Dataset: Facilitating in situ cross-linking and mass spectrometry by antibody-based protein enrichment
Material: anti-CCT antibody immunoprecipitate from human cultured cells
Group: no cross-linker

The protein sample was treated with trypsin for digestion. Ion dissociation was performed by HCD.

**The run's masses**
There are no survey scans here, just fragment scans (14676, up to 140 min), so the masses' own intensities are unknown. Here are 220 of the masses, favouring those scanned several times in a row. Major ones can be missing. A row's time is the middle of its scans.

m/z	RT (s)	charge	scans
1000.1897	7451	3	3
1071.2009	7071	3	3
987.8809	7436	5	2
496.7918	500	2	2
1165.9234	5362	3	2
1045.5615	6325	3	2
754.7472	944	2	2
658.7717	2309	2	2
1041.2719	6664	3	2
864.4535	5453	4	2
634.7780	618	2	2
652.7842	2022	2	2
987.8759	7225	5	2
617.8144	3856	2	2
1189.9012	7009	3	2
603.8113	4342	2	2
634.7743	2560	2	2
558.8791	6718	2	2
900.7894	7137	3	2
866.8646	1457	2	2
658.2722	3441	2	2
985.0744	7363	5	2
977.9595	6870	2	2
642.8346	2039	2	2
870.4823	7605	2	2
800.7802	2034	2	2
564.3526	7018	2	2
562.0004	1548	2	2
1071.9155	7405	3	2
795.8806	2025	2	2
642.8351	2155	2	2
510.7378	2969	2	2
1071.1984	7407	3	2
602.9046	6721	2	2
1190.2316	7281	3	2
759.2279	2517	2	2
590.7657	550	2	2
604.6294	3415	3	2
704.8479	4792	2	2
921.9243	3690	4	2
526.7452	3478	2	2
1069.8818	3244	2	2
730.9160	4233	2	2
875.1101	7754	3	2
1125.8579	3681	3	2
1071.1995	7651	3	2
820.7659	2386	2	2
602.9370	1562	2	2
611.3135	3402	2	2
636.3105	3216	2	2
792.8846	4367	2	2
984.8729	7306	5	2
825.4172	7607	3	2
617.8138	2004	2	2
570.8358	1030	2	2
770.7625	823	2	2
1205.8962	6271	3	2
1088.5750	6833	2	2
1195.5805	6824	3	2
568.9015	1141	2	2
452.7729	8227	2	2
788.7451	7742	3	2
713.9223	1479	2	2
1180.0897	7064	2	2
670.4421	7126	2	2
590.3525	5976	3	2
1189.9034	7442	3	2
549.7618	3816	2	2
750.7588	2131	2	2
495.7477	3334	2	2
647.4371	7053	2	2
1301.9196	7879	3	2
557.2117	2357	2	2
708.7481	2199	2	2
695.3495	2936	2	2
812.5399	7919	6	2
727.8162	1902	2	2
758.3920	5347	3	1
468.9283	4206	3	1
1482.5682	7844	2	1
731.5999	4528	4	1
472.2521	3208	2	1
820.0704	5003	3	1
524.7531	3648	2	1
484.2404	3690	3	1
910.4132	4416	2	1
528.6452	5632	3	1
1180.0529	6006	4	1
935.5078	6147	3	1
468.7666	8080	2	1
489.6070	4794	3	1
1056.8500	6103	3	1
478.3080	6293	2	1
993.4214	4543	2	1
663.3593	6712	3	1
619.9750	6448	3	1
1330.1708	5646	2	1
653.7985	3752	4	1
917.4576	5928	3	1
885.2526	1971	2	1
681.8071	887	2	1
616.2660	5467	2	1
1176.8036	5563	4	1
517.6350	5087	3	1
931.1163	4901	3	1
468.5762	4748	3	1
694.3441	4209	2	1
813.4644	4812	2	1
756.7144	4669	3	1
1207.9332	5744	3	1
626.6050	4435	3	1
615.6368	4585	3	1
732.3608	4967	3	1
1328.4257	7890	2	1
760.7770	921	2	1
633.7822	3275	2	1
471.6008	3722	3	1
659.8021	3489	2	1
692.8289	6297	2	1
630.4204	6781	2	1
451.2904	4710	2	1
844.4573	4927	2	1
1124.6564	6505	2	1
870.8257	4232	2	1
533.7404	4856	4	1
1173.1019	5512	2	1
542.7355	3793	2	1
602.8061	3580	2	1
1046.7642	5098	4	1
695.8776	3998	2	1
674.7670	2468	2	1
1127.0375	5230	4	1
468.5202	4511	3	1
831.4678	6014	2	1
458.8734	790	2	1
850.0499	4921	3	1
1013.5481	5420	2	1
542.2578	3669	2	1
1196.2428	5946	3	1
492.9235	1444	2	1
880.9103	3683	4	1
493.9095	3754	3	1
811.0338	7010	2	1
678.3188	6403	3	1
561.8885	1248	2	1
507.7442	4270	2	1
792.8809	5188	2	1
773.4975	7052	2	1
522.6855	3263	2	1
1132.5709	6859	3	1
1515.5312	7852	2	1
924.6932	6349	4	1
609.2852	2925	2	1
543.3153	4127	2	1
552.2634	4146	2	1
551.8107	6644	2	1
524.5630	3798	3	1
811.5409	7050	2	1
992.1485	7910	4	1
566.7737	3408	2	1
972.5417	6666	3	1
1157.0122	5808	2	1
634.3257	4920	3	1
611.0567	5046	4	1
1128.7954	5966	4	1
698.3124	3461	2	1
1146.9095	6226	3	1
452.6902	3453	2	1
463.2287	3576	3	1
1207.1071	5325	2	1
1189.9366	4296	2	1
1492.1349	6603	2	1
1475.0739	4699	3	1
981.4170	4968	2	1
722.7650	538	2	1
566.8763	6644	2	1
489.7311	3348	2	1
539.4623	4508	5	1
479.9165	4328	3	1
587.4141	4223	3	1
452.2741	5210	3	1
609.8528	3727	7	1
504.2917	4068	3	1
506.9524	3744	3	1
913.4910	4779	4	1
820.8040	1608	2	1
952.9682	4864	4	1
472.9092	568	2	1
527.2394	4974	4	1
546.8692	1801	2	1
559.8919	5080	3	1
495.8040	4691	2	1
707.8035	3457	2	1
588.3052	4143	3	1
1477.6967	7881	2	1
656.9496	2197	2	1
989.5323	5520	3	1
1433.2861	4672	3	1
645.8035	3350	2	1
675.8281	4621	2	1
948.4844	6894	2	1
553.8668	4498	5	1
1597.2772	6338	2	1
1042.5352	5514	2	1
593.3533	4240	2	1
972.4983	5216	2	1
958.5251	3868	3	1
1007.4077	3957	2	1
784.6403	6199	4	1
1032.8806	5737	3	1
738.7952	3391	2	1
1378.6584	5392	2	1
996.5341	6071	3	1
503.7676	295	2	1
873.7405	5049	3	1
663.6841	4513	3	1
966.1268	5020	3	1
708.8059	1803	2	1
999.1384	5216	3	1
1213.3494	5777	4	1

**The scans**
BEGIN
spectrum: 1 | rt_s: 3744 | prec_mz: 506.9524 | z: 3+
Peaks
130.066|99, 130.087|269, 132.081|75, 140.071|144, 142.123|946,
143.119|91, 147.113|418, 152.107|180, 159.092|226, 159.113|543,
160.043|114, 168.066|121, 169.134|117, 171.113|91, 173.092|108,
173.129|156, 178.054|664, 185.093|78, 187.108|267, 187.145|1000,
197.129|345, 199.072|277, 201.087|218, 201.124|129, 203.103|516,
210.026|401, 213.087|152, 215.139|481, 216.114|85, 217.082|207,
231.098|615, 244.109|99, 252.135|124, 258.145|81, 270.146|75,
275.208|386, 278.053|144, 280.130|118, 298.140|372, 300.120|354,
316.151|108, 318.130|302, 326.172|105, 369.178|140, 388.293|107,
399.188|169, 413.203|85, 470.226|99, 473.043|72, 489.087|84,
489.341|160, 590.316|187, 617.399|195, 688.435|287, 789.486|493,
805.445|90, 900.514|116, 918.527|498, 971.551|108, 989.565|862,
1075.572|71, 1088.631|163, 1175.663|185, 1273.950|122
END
Fragment ions:
y1: 147.113
y2: 275.208
y3: 388.293
y4: 489.341
y5: 617.399
y6: 688.435
y7: 789.486
y8: 918.527
y9: 989.565
y10: 1088.631
y11: 1175.663
b2: 215.139
y1-NH3: 130.087
y8-H2O: 900.514
y9-H2O: 971.551
b2-H2O: 197.129
b3-H2O: 326.172
b4-H2O: 413.203
a2: 187.145
SVA internal: 258.145
ESV-H2O internal: 298.140
TES-H2O internal: 300.120
ESV internal: 316.151
TES internal: 318.130
Proposed peptide: ITESVAETAQTIKK
How sure: firm
Protein: Synapse-associated protein 1 (SYAP1, Q96A49)

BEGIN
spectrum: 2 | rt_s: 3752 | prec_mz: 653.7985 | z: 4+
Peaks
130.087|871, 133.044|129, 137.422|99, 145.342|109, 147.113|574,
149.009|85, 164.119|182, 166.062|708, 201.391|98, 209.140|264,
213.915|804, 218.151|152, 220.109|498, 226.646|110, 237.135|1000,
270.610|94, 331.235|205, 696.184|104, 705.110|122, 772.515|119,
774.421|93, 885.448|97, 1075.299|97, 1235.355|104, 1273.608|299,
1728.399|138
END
Fragment ions:
y1: 147.113
y2: 218.151
y3: 331.235
b2: 237.135
y1-NH3: 130.087
y8-H2O: 885.448
a2: 209.140
Imm-C(cam): 133.044
Proposed peptide: VHKEC(cam)C(cam)HGDLLEC(cam)ADDRADLAK
How sure: tentative
Protein: Albumin (ALB, P02769, Bos taurus), a common contaminant, if the peptide is right

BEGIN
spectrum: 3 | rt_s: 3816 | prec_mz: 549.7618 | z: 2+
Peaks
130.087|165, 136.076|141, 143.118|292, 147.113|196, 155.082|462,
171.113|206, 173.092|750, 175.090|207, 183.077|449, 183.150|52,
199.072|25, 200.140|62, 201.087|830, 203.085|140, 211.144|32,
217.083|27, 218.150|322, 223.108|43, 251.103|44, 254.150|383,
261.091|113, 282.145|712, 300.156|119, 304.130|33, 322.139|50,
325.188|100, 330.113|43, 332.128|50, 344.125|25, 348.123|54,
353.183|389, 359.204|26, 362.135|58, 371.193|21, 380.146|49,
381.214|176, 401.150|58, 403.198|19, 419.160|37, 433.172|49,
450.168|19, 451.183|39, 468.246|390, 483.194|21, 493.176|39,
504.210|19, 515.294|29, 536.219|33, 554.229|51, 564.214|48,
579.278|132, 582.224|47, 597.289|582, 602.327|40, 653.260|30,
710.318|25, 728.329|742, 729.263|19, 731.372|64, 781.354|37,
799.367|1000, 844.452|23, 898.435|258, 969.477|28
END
Fragment ions:
y1: 147.113
y2: 218.150
y3: 381.214
y4: 468.246
y5: 597.289
y6: 728.329
y7: 799.367
y8: 898.435
y9: 969.477
b2: 201.087
b3: 300.156
b4: 371.193
y1-NH3: 130.087
y2-H2O: 200.140
y5-H2O: 579.278
y6-H2O: 710.318
y7-H2O: 781.354
b2-H2O: 183.077
b3-H2O: 282.145
b4-H2O: 353.183
a2: 173.092
AV-CO internal: 143.118
AV internal: 171.113
AM-CO internal: 175.090
ES-H2O internal: 199.072
AM internal: 203.085
ES internal: 217.083
SY-CO internal: 223.108
SY internal: 251.103
ME internal: 261.091
SYA-H2O internal: 304.130
SYA internal: 322.139
MES-H2O internal: 330.113
AME internal: 332.128
MES internal: 348.123
ESY-H2O internal: 362.135
ESY internal: 380.146
AMES internal: 419.160
ESYA internal: 451.183
Imm-Y: 136.076
Proposed peptide: EAVAMESYAK
How sure: firm
Protein: T-complex protein 1 subunit beta (CCT2, P78371)

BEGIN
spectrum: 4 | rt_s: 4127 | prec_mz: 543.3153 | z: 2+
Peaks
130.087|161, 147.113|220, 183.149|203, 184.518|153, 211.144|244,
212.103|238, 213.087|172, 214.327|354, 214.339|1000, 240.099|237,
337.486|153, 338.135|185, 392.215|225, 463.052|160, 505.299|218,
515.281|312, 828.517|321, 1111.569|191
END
Fragment ions:
y1: 147.113
y4: 392.215
y5: 505.299
y8: 828.517
y1-NH3: 130.087
b2-H2O: 240.099
b3-NH3: 338.135
Proposed peptide: QEPLLIGSTK
How sure: good
Protein: Fatty acid synthase (FASN, P49327)

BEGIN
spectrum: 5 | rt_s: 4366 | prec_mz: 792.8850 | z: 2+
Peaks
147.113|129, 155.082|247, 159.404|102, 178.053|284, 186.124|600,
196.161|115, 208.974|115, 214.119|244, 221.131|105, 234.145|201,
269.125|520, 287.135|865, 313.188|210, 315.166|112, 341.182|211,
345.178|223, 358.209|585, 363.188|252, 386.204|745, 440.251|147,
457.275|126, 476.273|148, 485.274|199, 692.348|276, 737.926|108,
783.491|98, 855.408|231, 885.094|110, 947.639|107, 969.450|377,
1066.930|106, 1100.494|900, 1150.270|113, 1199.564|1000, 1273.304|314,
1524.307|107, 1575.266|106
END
Fragment ions:
y1: 147.113
y2: 234.145
y3: 363.188
y4: 476.273
y6: 692.348
y7: 855.408
y8: 969.450
y9: 1100.494
y10: 1199.564
b3: 287.135
b4: 386.204
b5: 485.274
y3-H2O: 345.178
b2-H2O: 155.082
b3-H2O: 269.125
a4: 358.209
a5: 457.275
NV-CO internal: 186.124
NV internal: 214.119
NVV internal: 313.188
TNV internal: 315.166
Proposed peptide: ATNVVMNYSEIESK
How sure: firm
Protein: Clathrin interactor 1 (CLINT1, Q14677)

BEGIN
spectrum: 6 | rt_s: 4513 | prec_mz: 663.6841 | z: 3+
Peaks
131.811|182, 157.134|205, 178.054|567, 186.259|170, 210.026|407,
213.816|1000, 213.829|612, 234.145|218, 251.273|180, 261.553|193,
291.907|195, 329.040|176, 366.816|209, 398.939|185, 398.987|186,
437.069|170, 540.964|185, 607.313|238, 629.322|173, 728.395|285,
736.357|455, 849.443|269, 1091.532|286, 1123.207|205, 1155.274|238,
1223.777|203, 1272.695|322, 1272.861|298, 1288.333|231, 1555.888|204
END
Fragment ions:
y2: 234.145
y5: 607.313
y6: 736.357
y7: 849.443
y11: 1091.532
b6: 629.322
b7: 728.395
a2: 157.134
Proposed peptide: AIKNDSVVAGGGAIEMELSK
How sure: good
Protein: T-complex protein 1 subunit eta (CCT7, Q99832)

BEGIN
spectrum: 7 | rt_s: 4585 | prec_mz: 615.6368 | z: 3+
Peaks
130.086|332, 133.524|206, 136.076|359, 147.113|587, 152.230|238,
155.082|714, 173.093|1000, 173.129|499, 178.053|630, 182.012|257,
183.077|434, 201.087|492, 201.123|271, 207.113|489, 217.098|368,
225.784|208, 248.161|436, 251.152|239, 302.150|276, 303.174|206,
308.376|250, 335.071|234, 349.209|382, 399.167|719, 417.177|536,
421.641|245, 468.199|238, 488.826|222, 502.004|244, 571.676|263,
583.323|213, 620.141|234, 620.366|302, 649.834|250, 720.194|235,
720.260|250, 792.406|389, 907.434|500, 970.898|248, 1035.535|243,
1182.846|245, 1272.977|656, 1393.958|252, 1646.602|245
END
Fragment ions:
y1: 147.113
y2: 248.161
y3: 349.209
y6: 620.366
y8: 792.406
y9: 907.434
y10: 1035.535
b2: 201.087
y1-NH3: 130.086
b2-H2O: 183.077
b4-H2O: 417.177
a2: 173.093
Proposed peptide: EAFSLFDKDGDGTITTK
How sure: firm
Protein: Calmodulin-1 (CALM1, P0DP23)

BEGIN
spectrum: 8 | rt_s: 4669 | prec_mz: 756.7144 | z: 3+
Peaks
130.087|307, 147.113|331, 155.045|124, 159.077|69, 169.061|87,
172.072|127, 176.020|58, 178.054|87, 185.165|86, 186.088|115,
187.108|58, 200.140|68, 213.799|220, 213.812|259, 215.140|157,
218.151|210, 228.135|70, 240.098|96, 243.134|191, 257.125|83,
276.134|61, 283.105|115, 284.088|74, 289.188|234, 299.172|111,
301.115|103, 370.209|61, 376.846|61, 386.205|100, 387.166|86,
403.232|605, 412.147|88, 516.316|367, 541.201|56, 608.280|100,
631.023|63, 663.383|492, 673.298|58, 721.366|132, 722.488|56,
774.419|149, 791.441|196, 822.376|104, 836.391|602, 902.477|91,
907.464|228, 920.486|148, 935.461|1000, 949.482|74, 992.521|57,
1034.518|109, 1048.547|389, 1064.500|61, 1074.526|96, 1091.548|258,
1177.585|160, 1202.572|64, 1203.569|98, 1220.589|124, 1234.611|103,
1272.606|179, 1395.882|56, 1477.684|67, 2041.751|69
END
Fragment ions:
y1: 147.113
y2: 218.151
y3: 289.188
y4: 403.232
y5: 516.316
y6: 663.383
y7: 791.441
y8: 920.486
y9: 1034.518
y10: 1091.548
y11: 1220.589
b2: 228.135
b5: 608.280
b6: 721.366
b7: 836.391
b8: 935.461
b9: 1048.547
b10: 1177.585
b11: 1234.611
b13: 1477.684
y1-NH3: 130.087
y4-NH3: 386.205
y7-NH3: 774.419
y8-H2O: 902.477
y10-NH3: 1074.526
y11-H2O: 1202.572
y11-NH3: 1203.569
a2: 200.140
a8: 907.464
GN internal: 172.072
NA internal: 186.088
LE-CO internal: 215.140
LE internal: 243.134
NAA internal: 257.125
QF internal: 276.134
EGN-H2O internal: 283.105
INA internal: 299.172
EGN internal: 301.115
INAA internal: 370.209
Proposed peptide: (cam)-LGEHNIDVLEGNEQFINAAK
How sure: fair
Other contenders: LGEH(cam)NIDVLEGNEQFINAAK - speculative
Protein: Trypsin (P00761, Sus scrofa), a common contaminant, if the peptide is right

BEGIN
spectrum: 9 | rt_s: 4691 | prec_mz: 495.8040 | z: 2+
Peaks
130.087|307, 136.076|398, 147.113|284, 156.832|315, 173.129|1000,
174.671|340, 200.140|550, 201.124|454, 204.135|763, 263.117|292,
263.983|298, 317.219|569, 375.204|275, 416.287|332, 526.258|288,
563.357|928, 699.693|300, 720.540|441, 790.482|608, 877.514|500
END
Fragment ions:
y1: 147.113
y2: 204.135
y3: 317.219
y4: 416.287
y5: 563.357
y7: 790.482
y8: 877.514
b2: 201.124
y1-NH3: 130.087
a2: 173.129
NIF internal: 375.204
Proposed peptide: LSNIFVIGK
How sure: firm
Protein: Small ribosomal subunit protein eS4, X isoform (RPS4X, P62701)

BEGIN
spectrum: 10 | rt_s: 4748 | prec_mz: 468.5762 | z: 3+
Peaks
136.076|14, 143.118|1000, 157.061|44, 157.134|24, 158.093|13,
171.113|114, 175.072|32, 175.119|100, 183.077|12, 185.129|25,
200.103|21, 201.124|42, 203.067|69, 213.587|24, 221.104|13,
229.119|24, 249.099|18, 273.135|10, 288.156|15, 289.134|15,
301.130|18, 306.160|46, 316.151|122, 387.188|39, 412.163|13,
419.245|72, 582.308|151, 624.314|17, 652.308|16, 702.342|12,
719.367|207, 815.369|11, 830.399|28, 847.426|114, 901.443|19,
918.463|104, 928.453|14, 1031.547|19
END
Fragment ions:
y1: 175.119
y2: 306.160
y3: 419.245
y4: 582.308
y5: 719.367
y6: 847.426
y7: 918.463
y8: 1031.547
b2: 171.113
y1-NH3: 158.093
y2-NH3: 289.134
y5-NH3: 702.342
y6-NH3: 830.399
y7-NH3: 901.443
a2: 143.118
LA-CO internal: 157.134
SD-CO internal: 175.072
LA internal: 185.129
AQ internal: 200.103
IS internal: 201.124
SD internal: 203.067
DL internal: 229.119
HY-CO internal: 273.135
HY internal: 301.130
ISD internal: 316.151
SDLA internal: 387.188
Imm-Y: 136.076
Proposed peptide: GISDLAQHYLMR
How sure: firm
Protein: T-complex protein 1 subunit gamma (CCT3, P49368)

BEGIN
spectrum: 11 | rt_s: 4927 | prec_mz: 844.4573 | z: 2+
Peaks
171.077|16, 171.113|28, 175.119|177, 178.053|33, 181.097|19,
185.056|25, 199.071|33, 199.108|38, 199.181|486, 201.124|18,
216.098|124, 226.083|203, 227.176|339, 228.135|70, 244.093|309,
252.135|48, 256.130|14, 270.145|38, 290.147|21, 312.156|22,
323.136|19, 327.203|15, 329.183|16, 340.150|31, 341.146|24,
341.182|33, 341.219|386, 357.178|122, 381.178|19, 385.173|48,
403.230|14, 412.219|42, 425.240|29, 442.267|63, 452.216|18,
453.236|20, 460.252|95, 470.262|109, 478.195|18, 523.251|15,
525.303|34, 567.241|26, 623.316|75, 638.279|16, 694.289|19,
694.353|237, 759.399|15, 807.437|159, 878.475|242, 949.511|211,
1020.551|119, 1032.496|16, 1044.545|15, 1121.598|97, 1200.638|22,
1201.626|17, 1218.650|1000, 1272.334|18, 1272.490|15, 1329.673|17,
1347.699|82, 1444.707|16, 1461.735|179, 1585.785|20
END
Fragment ions:
y1: 175.119
y2: 290.147
y3: 403.230
y4: 460.252
y5: 623.316
y6: 694.353
y7: 807.437
y8: 878.475
y9: 949.511
y10: 1020.551
y11: 1121.598
y12: 1218.650
y13: 1347.699
y14: 1461.735
b2: 227.176
b3: 341.219
b4: 470.262
y12-H2O: 1200.638
y12-NH3: 1201.626
y13-H2O: 1329.673
y14-NH3: 1444.707
b4-NH3: 453.236
a2: 199.181
a4: 442.267
GL internal: 171.113
PT-H2O internal: 181.097
PT internal: 199.108
NE-CO internal: 216.098
NE-H2O internal: 226.083
IN internal: 228.135
NE internal: 244.093
PTA-H2O internal: 252.135
PTA internal: 270.145
NEP-H2O internal: 323.136
AAAI internal: 327.203
NEP internal: 341.146
PTAA internal: 341.182
INE internal: 357.178
PTAAA internal: 412.219
PTAAAI internal: 525.303
Proposed peptide: IINEPTAAAIAYGLDR
How sure: firm
Protein: Heat shock 70 kDa protein 1A (HSPA1A, P0DMV8) (or a close relative)

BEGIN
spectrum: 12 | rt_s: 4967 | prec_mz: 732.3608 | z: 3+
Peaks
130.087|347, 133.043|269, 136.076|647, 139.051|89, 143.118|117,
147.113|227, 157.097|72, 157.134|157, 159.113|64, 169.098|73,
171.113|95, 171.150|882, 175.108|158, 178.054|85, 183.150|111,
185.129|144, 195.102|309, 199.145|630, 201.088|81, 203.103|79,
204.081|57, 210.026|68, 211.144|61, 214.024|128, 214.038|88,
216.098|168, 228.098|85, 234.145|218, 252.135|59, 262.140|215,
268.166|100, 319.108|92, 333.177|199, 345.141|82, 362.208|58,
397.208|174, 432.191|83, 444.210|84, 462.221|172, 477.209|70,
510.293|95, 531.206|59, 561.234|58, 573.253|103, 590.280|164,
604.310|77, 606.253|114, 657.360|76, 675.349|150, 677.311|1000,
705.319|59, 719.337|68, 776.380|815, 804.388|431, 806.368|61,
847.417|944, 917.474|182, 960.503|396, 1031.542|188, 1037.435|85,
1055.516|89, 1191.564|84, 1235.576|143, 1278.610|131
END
Fragment ions:
y1: 147.113
y2: 262.140
y3: 333.177
y4: 462.221
y5: 590.280
y6: 677.311
y7: 776.380
y8: 847.417
y9: 960.503
y10: 1031.542
y11: 1191.564
y12: 1278.610
b2: 199.145
b3: 362.208
b7: 604.310
b8: 675.349
b9: 804.388
b10: 917.474
b13: 1235.576
y1-NH3: 130.087
y4-H2O: 444.210
y5-NH3: 573.253
a2: 171.150
AV-CO internal: 143.118
AL-CO internal: 157.134
AV internal: 171.113
AL internal: 185.129
AE internal: 201.088
SQ internal: 216.098
SC(cam)A internal: 319.108
SQE internal: 345.141
ISC(cam)A internal: 432.191
Imm-C(cam): 133.043
Imm-Y: 136.076
Proposed peptide: VVYGGGAAEISC(cam)ALAVSQEADK
How sure: firm
Protein: T-complex protein 1 subunit epsilon (CCT5, P48643)

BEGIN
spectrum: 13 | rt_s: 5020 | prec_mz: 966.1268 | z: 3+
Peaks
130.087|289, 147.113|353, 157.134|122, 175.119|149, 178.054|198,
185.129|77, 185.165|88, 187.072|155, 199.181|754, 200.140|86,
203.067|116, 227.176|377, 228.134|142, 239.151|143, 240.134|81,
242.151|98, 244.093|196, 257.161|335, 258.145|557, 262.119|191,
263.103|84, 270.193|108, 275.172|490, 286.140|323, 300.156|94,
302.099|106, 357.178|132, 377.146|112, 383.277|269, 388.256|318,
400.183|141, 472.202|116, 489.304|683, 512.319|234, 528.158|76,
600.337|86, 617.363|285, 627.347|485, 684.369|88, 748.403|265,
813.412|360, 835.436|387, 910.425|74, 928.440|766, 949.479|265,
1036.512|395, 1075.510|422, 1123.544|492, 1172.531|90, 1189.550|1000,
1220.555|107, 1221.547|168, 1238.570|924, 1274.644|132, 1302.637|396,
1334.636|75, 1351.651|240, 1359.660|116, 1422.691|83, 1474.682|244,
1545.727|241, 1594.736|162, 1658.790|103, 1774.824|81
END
Fragment ions:
y1: 147.113
y2: 275.172
y3: 388.256
y4: 489.304
y5: 617.363
y6: 748.403
y7: 835.436
y8: 949.479
y9: 1036.512
y10: 1123.544
y11: 1238.570
y12: 1351.651
y13: 1422.691
y15: 1594.736
b2: 270.193
b3: 383.277
b4: 512.319
b5: 627.347
b6: 684.369
b7: 813.412
b8: 928.440
b9: 1075.510
b10: 1189.550
b11: 1302.637
b12: 1359.660
b13: 1474.682
b14: 1545.727
y1-NH3: 130.087
y2-H2O: 257.161
y2-NH3: 258.145
y5-NH3: 600.337
y11-H2O: 1220.555
y11-NH3: 1221.547
y12-NH3: 1334.636
b8-H2O: 910.425
b10-NH3: 1172.531
a11: 1274.644
AL-CO internal: 157.134
AL internal: 185.129
GE internal: 187.072
LL-CO internal: 199.181
NL-CO internal: 200.140
DS internal: 203.067
LL internal: 227.176
NL internal: 228.134
IQ internal: 242.151
GDA internal: 244.093
FN internal: 262.119
DF internal: 263.103
LGD internal: 286.140
DAL internal: 300.156
EDG internal: 302.099
LGDA internal: 357.178
DFN internal: 377.146
NLGD internal: 400.183
Proposed peptide: RLLEDGEDFNLGDALDSSNSMQTIQK
How sure: firm
Protein: Keratin, type I cytoskeletal 18 (KRT18, P05783) (or a close relative)

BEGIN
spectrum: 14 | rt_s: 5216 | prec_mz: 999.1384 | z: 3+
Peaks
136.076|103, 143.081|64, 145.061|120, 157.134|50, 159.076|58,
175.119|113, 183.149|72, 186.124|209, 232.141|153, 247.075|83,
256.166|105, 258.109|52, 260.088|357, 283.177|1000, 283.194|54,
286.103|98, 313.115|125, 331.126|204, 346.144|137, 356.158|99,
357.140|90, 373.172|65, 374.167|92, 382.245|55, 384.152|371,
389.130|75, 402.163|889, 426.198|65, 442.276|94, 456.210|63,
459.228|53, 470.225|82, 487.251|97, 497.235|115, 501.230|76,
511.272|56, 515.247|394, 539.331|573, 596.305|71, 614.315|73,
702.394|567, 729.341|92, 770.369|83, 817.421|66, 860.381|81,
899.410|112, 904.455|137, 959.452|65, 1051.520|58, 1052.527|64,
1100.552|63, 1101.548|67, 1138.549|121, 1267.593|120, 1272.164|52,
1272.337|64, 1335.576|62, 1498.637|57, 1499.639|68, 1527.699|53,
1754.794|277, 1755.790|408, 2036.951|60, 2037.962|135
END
Fragment ions:
y1: 175.119
y2: 232.141
y4: 442.276
y5: 539.331
y6: 702.394
y7: 817.421
y8: 904.455
y9: 1051.520
y10: 1138.549
y11: 1267.593
y15: 1754.794
y18: 2036.951
b2: 145.061
b3: 260.088
b4: 331.126
b5: 402.163
b6: 515.247
b7: 614.315
b8: 729.341
b9: 860.381
b10: 959.452
b4-H2O: 313.115
b5-H2O: 384.152
b6-H2O: 497.235
b7-H2O: 596.305
a5: 374.167
a6: 487.251
AA internal: 143.081
GK internal: 186.124
DM internal: 247.075
AAI internal: 256.166
DAA internal: 258.109
PGK internal: 283.177
VDM internal: 346.144
VPGK internal: 382.245
PMC(cam) internal: 389.130
IVDM internal: 459.228
PGKPM internal: 511.272
Imm-Y: 136.076
y9 13C: 1052.527
y15 13C: 1755.790
y18 13C: 2037.962
Proposed peptide: SGDAAIVDMVPGKPMC(cam)VESFSDYPPLGR
How sure: firm
Protein: Elongation factor 1-alpha 1 (EEF1A1, P68104) (or a close relative)

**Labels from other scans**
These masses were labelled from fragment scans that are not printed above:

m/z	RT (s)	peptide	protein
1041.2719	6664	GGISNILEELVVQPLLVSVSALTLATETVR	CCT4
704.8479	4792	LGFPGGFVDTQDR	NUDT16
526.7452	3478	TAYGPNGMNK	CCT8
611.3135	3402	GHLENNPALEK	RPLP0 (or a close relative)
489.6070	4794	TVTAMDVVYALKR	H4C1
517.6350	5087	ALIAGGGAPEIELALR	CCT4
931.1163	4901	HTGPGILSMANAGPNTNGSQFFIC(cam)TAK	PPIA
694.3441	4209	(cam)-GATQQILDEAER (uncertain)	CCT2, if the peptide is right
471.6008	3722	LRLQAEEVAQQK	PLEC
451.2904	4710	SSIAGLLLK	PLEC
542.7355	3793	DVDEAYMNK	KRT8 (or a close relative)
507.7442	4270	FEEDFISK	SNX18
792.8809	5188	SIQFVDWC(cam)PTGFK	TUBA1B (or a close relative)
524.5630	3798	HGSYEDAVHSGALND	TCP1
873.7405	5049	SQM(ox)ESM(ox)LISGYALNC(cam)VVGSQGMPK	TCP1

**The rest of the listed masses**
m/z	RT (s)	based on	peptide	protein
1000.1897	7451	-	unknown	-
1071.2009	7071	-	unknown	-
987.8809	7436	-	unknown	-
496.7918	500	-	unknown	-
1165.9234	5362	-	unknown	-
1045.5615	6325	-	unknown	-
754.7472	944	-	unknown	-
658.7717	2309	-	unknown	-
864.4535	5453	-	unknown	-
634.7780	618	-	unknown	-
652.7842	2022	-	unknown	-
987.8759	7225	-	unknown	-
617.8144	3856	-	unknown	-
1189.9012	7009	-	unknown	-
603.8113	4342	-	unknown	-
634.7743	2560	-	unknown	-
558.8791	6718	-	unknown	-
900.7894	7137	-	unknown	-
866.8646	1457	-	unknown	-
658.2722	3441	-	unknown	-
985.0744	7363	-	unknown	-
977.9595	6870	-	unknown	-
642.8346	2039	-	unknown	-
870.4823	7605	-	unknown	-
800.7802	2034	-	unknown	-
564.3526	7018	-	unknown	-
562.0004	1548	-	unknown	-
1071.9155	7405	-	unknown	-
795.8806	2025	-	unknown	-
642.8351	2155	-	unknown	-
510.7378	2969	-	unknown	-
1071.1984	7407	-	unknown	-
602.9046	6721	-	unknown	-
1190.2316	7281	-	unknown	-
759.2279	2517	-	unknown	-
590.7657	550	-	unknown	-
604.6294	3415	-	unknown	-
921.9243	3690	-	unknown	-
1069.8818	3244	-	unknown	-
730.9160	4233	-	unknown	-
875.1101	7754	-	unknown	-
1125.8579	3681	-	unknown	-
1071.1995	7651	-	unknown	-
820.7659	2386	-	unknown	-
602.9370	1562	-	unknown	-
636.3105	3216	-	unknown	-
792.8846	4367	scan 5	ATNVVMNYSEIESK	CLINT1
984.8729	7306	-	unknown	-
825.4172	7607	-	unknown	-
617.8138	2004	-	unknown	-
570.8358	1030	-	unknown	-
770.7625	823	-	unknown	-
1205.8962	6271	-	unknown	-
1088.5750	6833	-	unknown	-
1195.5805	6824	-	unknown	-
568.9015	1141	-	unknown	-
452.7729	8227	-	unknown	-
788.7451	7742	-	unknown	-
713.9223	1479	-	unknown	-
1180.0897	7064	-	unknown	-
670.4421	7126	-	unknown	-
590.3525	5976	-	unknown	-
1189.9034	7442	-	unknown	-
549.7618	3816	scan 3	EAVAMESYAK	CCT2
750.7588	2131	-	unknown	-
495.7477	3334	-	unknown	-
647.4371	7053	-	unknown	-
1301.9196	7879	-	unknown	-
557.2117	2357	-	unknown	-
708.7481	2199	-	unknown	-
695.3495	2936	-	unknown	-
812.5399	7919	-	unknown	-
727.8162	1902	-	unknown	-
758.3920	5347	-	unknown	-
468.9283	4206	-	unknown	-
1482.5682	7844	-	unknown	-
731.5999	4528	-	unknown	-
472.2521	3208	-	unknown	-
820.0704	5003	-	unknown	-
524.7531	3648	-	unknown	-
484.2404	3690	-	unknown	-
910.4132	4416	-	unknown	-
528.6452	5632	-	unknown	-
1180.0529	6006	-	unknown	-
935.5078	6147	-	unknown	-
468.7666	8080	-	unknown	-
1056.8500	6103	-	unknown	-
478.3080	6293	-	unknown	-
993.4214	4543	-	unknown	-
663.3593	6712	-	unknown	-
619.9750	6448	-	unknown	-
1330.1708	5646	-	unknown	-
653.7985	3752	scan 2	VHKEC(cam)C(cam)HGDLLEC(cam)ADDRADLAK (uncertain)	ALB of Bos taurus, a contaminant, if the peptide is right
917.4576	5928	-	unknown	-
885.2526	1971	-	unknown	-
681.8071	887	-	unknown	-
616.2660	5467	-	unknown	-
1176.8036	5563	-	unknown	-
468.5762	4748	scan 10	GISDLAQHYLMR	CCT3
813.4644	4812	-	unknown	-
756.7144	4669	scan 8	(cam)-LGEHNIDVLEGNEQFINAAK (uncertain)	Trypsin (P00761) of Sus scrofa, a contaminant, if the peptide is right
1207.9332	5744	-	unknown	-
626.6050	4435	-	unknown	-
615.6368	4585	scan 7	EAFSLFDKDGDGTITTK	CALM1
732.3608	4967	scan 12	VVYGGGAAEISC(cam)ALAVSQEADK	CCT5
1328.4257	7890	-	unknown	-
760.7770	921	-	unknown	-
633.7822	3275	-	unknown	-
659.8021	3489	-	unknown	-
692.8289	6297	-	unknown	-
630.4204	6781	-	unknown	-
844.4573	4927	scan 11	IINEPTAAAIAYGLDR	HSPA1A (or a close relative)
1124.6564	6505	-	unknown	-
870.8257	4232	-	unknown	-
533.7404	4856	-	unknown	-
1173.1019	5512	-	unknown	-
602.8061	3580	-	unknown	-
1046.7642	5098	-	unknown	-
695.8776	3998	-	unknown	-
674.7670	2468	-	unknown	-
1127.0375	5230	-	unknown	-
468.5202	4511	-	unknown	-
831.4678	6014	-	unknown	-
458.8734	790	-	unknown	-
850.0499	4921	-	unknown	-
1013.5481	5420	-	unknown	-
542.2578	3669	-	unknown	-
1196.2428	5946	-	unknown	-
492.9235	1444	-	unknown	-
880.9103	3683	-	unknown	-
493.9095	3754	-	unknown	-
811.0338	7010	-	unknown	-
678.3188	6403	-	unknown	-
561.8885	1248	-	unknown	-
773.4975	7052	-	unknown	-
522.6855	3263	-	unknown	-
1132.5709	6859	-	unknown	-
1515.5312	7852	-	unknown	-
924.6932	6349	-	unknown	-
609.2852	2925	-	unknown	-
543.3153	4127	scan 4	QEPLLIGSTK	FASN
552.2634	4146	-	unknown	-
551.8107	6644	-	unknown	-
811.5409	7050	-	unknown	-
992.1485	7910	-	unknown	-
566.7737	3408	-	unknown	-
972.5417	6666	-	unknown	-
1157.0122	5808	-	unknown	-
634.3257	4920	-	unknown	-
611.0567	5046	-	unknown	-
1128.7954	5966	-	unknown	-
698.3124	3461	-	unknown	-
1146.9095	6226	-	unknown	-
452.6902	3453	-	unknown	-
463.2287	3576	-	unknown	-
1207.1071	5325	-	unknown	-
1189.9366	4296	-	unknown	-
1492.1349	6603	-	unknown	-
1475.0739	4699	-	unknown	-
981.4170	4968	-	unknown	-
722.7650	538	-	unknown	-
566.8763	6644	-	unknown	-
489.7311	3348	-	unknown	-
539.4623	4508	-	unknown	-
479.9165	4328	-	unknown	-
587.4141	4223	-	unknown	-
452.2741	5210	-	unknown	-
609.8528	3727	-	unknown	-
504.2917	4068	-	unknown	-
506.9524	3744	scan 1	ITESVAETAQTIKK	SYAP1
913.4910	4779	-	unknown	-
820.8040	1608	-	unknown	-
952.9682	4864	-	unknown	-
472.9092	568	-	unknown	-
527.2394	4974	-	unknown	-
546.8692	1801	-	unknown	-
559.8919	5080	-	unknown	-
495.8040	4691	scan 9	LSNIFVIGK	RPS4X
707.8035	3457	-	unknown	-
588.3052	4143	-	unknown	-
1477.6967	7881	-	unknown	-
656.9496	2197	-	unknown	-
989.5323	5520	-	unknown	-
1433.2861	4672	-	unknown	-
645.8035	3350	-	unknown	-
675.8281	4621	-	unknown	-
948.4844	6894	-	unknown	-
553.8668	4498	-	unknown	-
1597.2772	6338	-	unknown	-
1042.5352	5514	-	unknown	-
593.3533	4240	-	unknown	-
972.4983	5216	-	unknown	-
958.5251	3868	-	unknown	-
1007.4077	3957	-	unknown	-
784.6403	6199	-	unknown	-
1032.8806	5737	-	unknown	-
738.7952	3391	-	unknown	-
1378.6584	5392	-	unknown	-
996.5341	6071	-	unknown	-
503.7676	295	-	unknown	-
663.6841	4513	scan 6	AIKNDSVVAGGGAIEMELSK	CCT7
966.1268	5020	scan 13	RLLEDGEDFNLGDALDSSNSMQTIQK	KRT18 (or a close relative)
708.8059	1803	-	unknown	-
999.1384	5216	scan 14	SGDAAIVDMVPGKPMC(cam)VESFSDYPPLGR	EEF1A1 (or a close relative)
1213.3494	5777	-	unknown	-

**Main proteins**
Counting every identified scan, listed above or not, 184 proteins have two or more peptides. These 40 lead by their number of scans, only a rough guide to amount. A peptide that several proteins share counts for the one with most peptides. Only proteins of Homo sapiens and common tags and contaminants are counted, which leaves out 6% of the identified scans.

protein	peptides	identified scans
T-complex protein 1 subunit beta (CCT2, P78371)	50	214
T-complex protein 1 subunit epsilon (CCT5, P48643)	58	145
T-complex protein 1 subunit theta (CCT8, P50990)	51	117
T-complex protein 1 subunit alpha (TCP1, P17987)	43	115
T-complex protein 1 subunit gamma (CCT3, P49368)	48	108
T-complex protein 1 subunit eta (CCT7, Q99832)	45	104
T-complex protein 1 subunit zeta (CCT6A, P40227)	37	104
Plectin (PLEC, Q15149)	86	88
T-complex protein 1 subunit delta (CCT4, P50991)	36	86
Tubulin beta chain (TUBB, P07437)	30	68
Trypsin (P00761, Sus scrofa), a common contaminant	23	68
Albumin (ALB, P02769, Bos taurus), a common contaminant	42	62
Keratin, type II cytoskeletal 8 (KRT8, P05787)	29	38
Tubulin alpha-1B chain (TUBA1B, P68363) (or a close relative)	22	37
Myosin-9 (MYH9, P35579)	34	34
Keratin, type I cytoskeletal 19 (KRT19, P08727)	24	30
Immunoglobulin G-binding protein A (spa, P38507, Staphylococcus aureus), a common contaminant	20	30
Actin, cytoplasmic 2 (ACTG1, P63261)	21	29
Cytoplasmic dynein 1 heavy chain 1 (DYNC1H1, Q14204)	25	25
Keratin, type II cytoskeletal 7 (KRT7, P08729)	23	25
Heterogeneous nuclear ribonucleoprotein M (HNRNPM, P52272)	22	24
Heat shock cognate 71 kDa protein (HSPA8, P11142)	20	23
Elongation factor 1-alpha 1 (EEF1A1, P68104) (or a close relative)	18	23
Keratin, type I cytoskeletal 18 (KRT18, P05783)	18	23
Sorting nexin-18 (SNX18, Q96RF0)	18	20
60 kDa heat shock protein, mitochondrial (HSPD1, P10809)	16	20
Heat shock protein HSP 90-alpha (HSP90AA1, P07900)	16	19
Heat shock 70 kDa protein 1A (HSPA1A, P0DMV8)	17	18
Endoplasmic reticulum chaperone BiP (HSPA5, P11021)	16	18
Thioredoxin domain-containing protein 9 (TXNDC9, O14530)	13	17
Catenin beta-1 (CTNNB1, P35222)	13	14
U8 snoRNA-decapping enzyme (NUDT16, Q96DE0)	11	14
Matrin-3 (MATR3, P43243)	12	13
Neuroblast differentiation-associated protein AHNAK (AHNAK, Q09666)	12	12
Non-selective voltage-gated ion channel VDAC1 (VDAC1, P21796)	11	11
Fibronectin type III domain-containing protein 3B (FNDC3B, Q53EP0)	10	10
Alpha-actinin-4 (ACTN4, O43707)	10	10
Phosducin-like protein 3 (PDCL3, Q9H2J4)	10	10
TAR DNA-binding protein 43 (TARDBP, Q13148)	10	10
Cell division cycle and apoptosis regulator protein 1 (CCAR1, Q8IX12)	8	9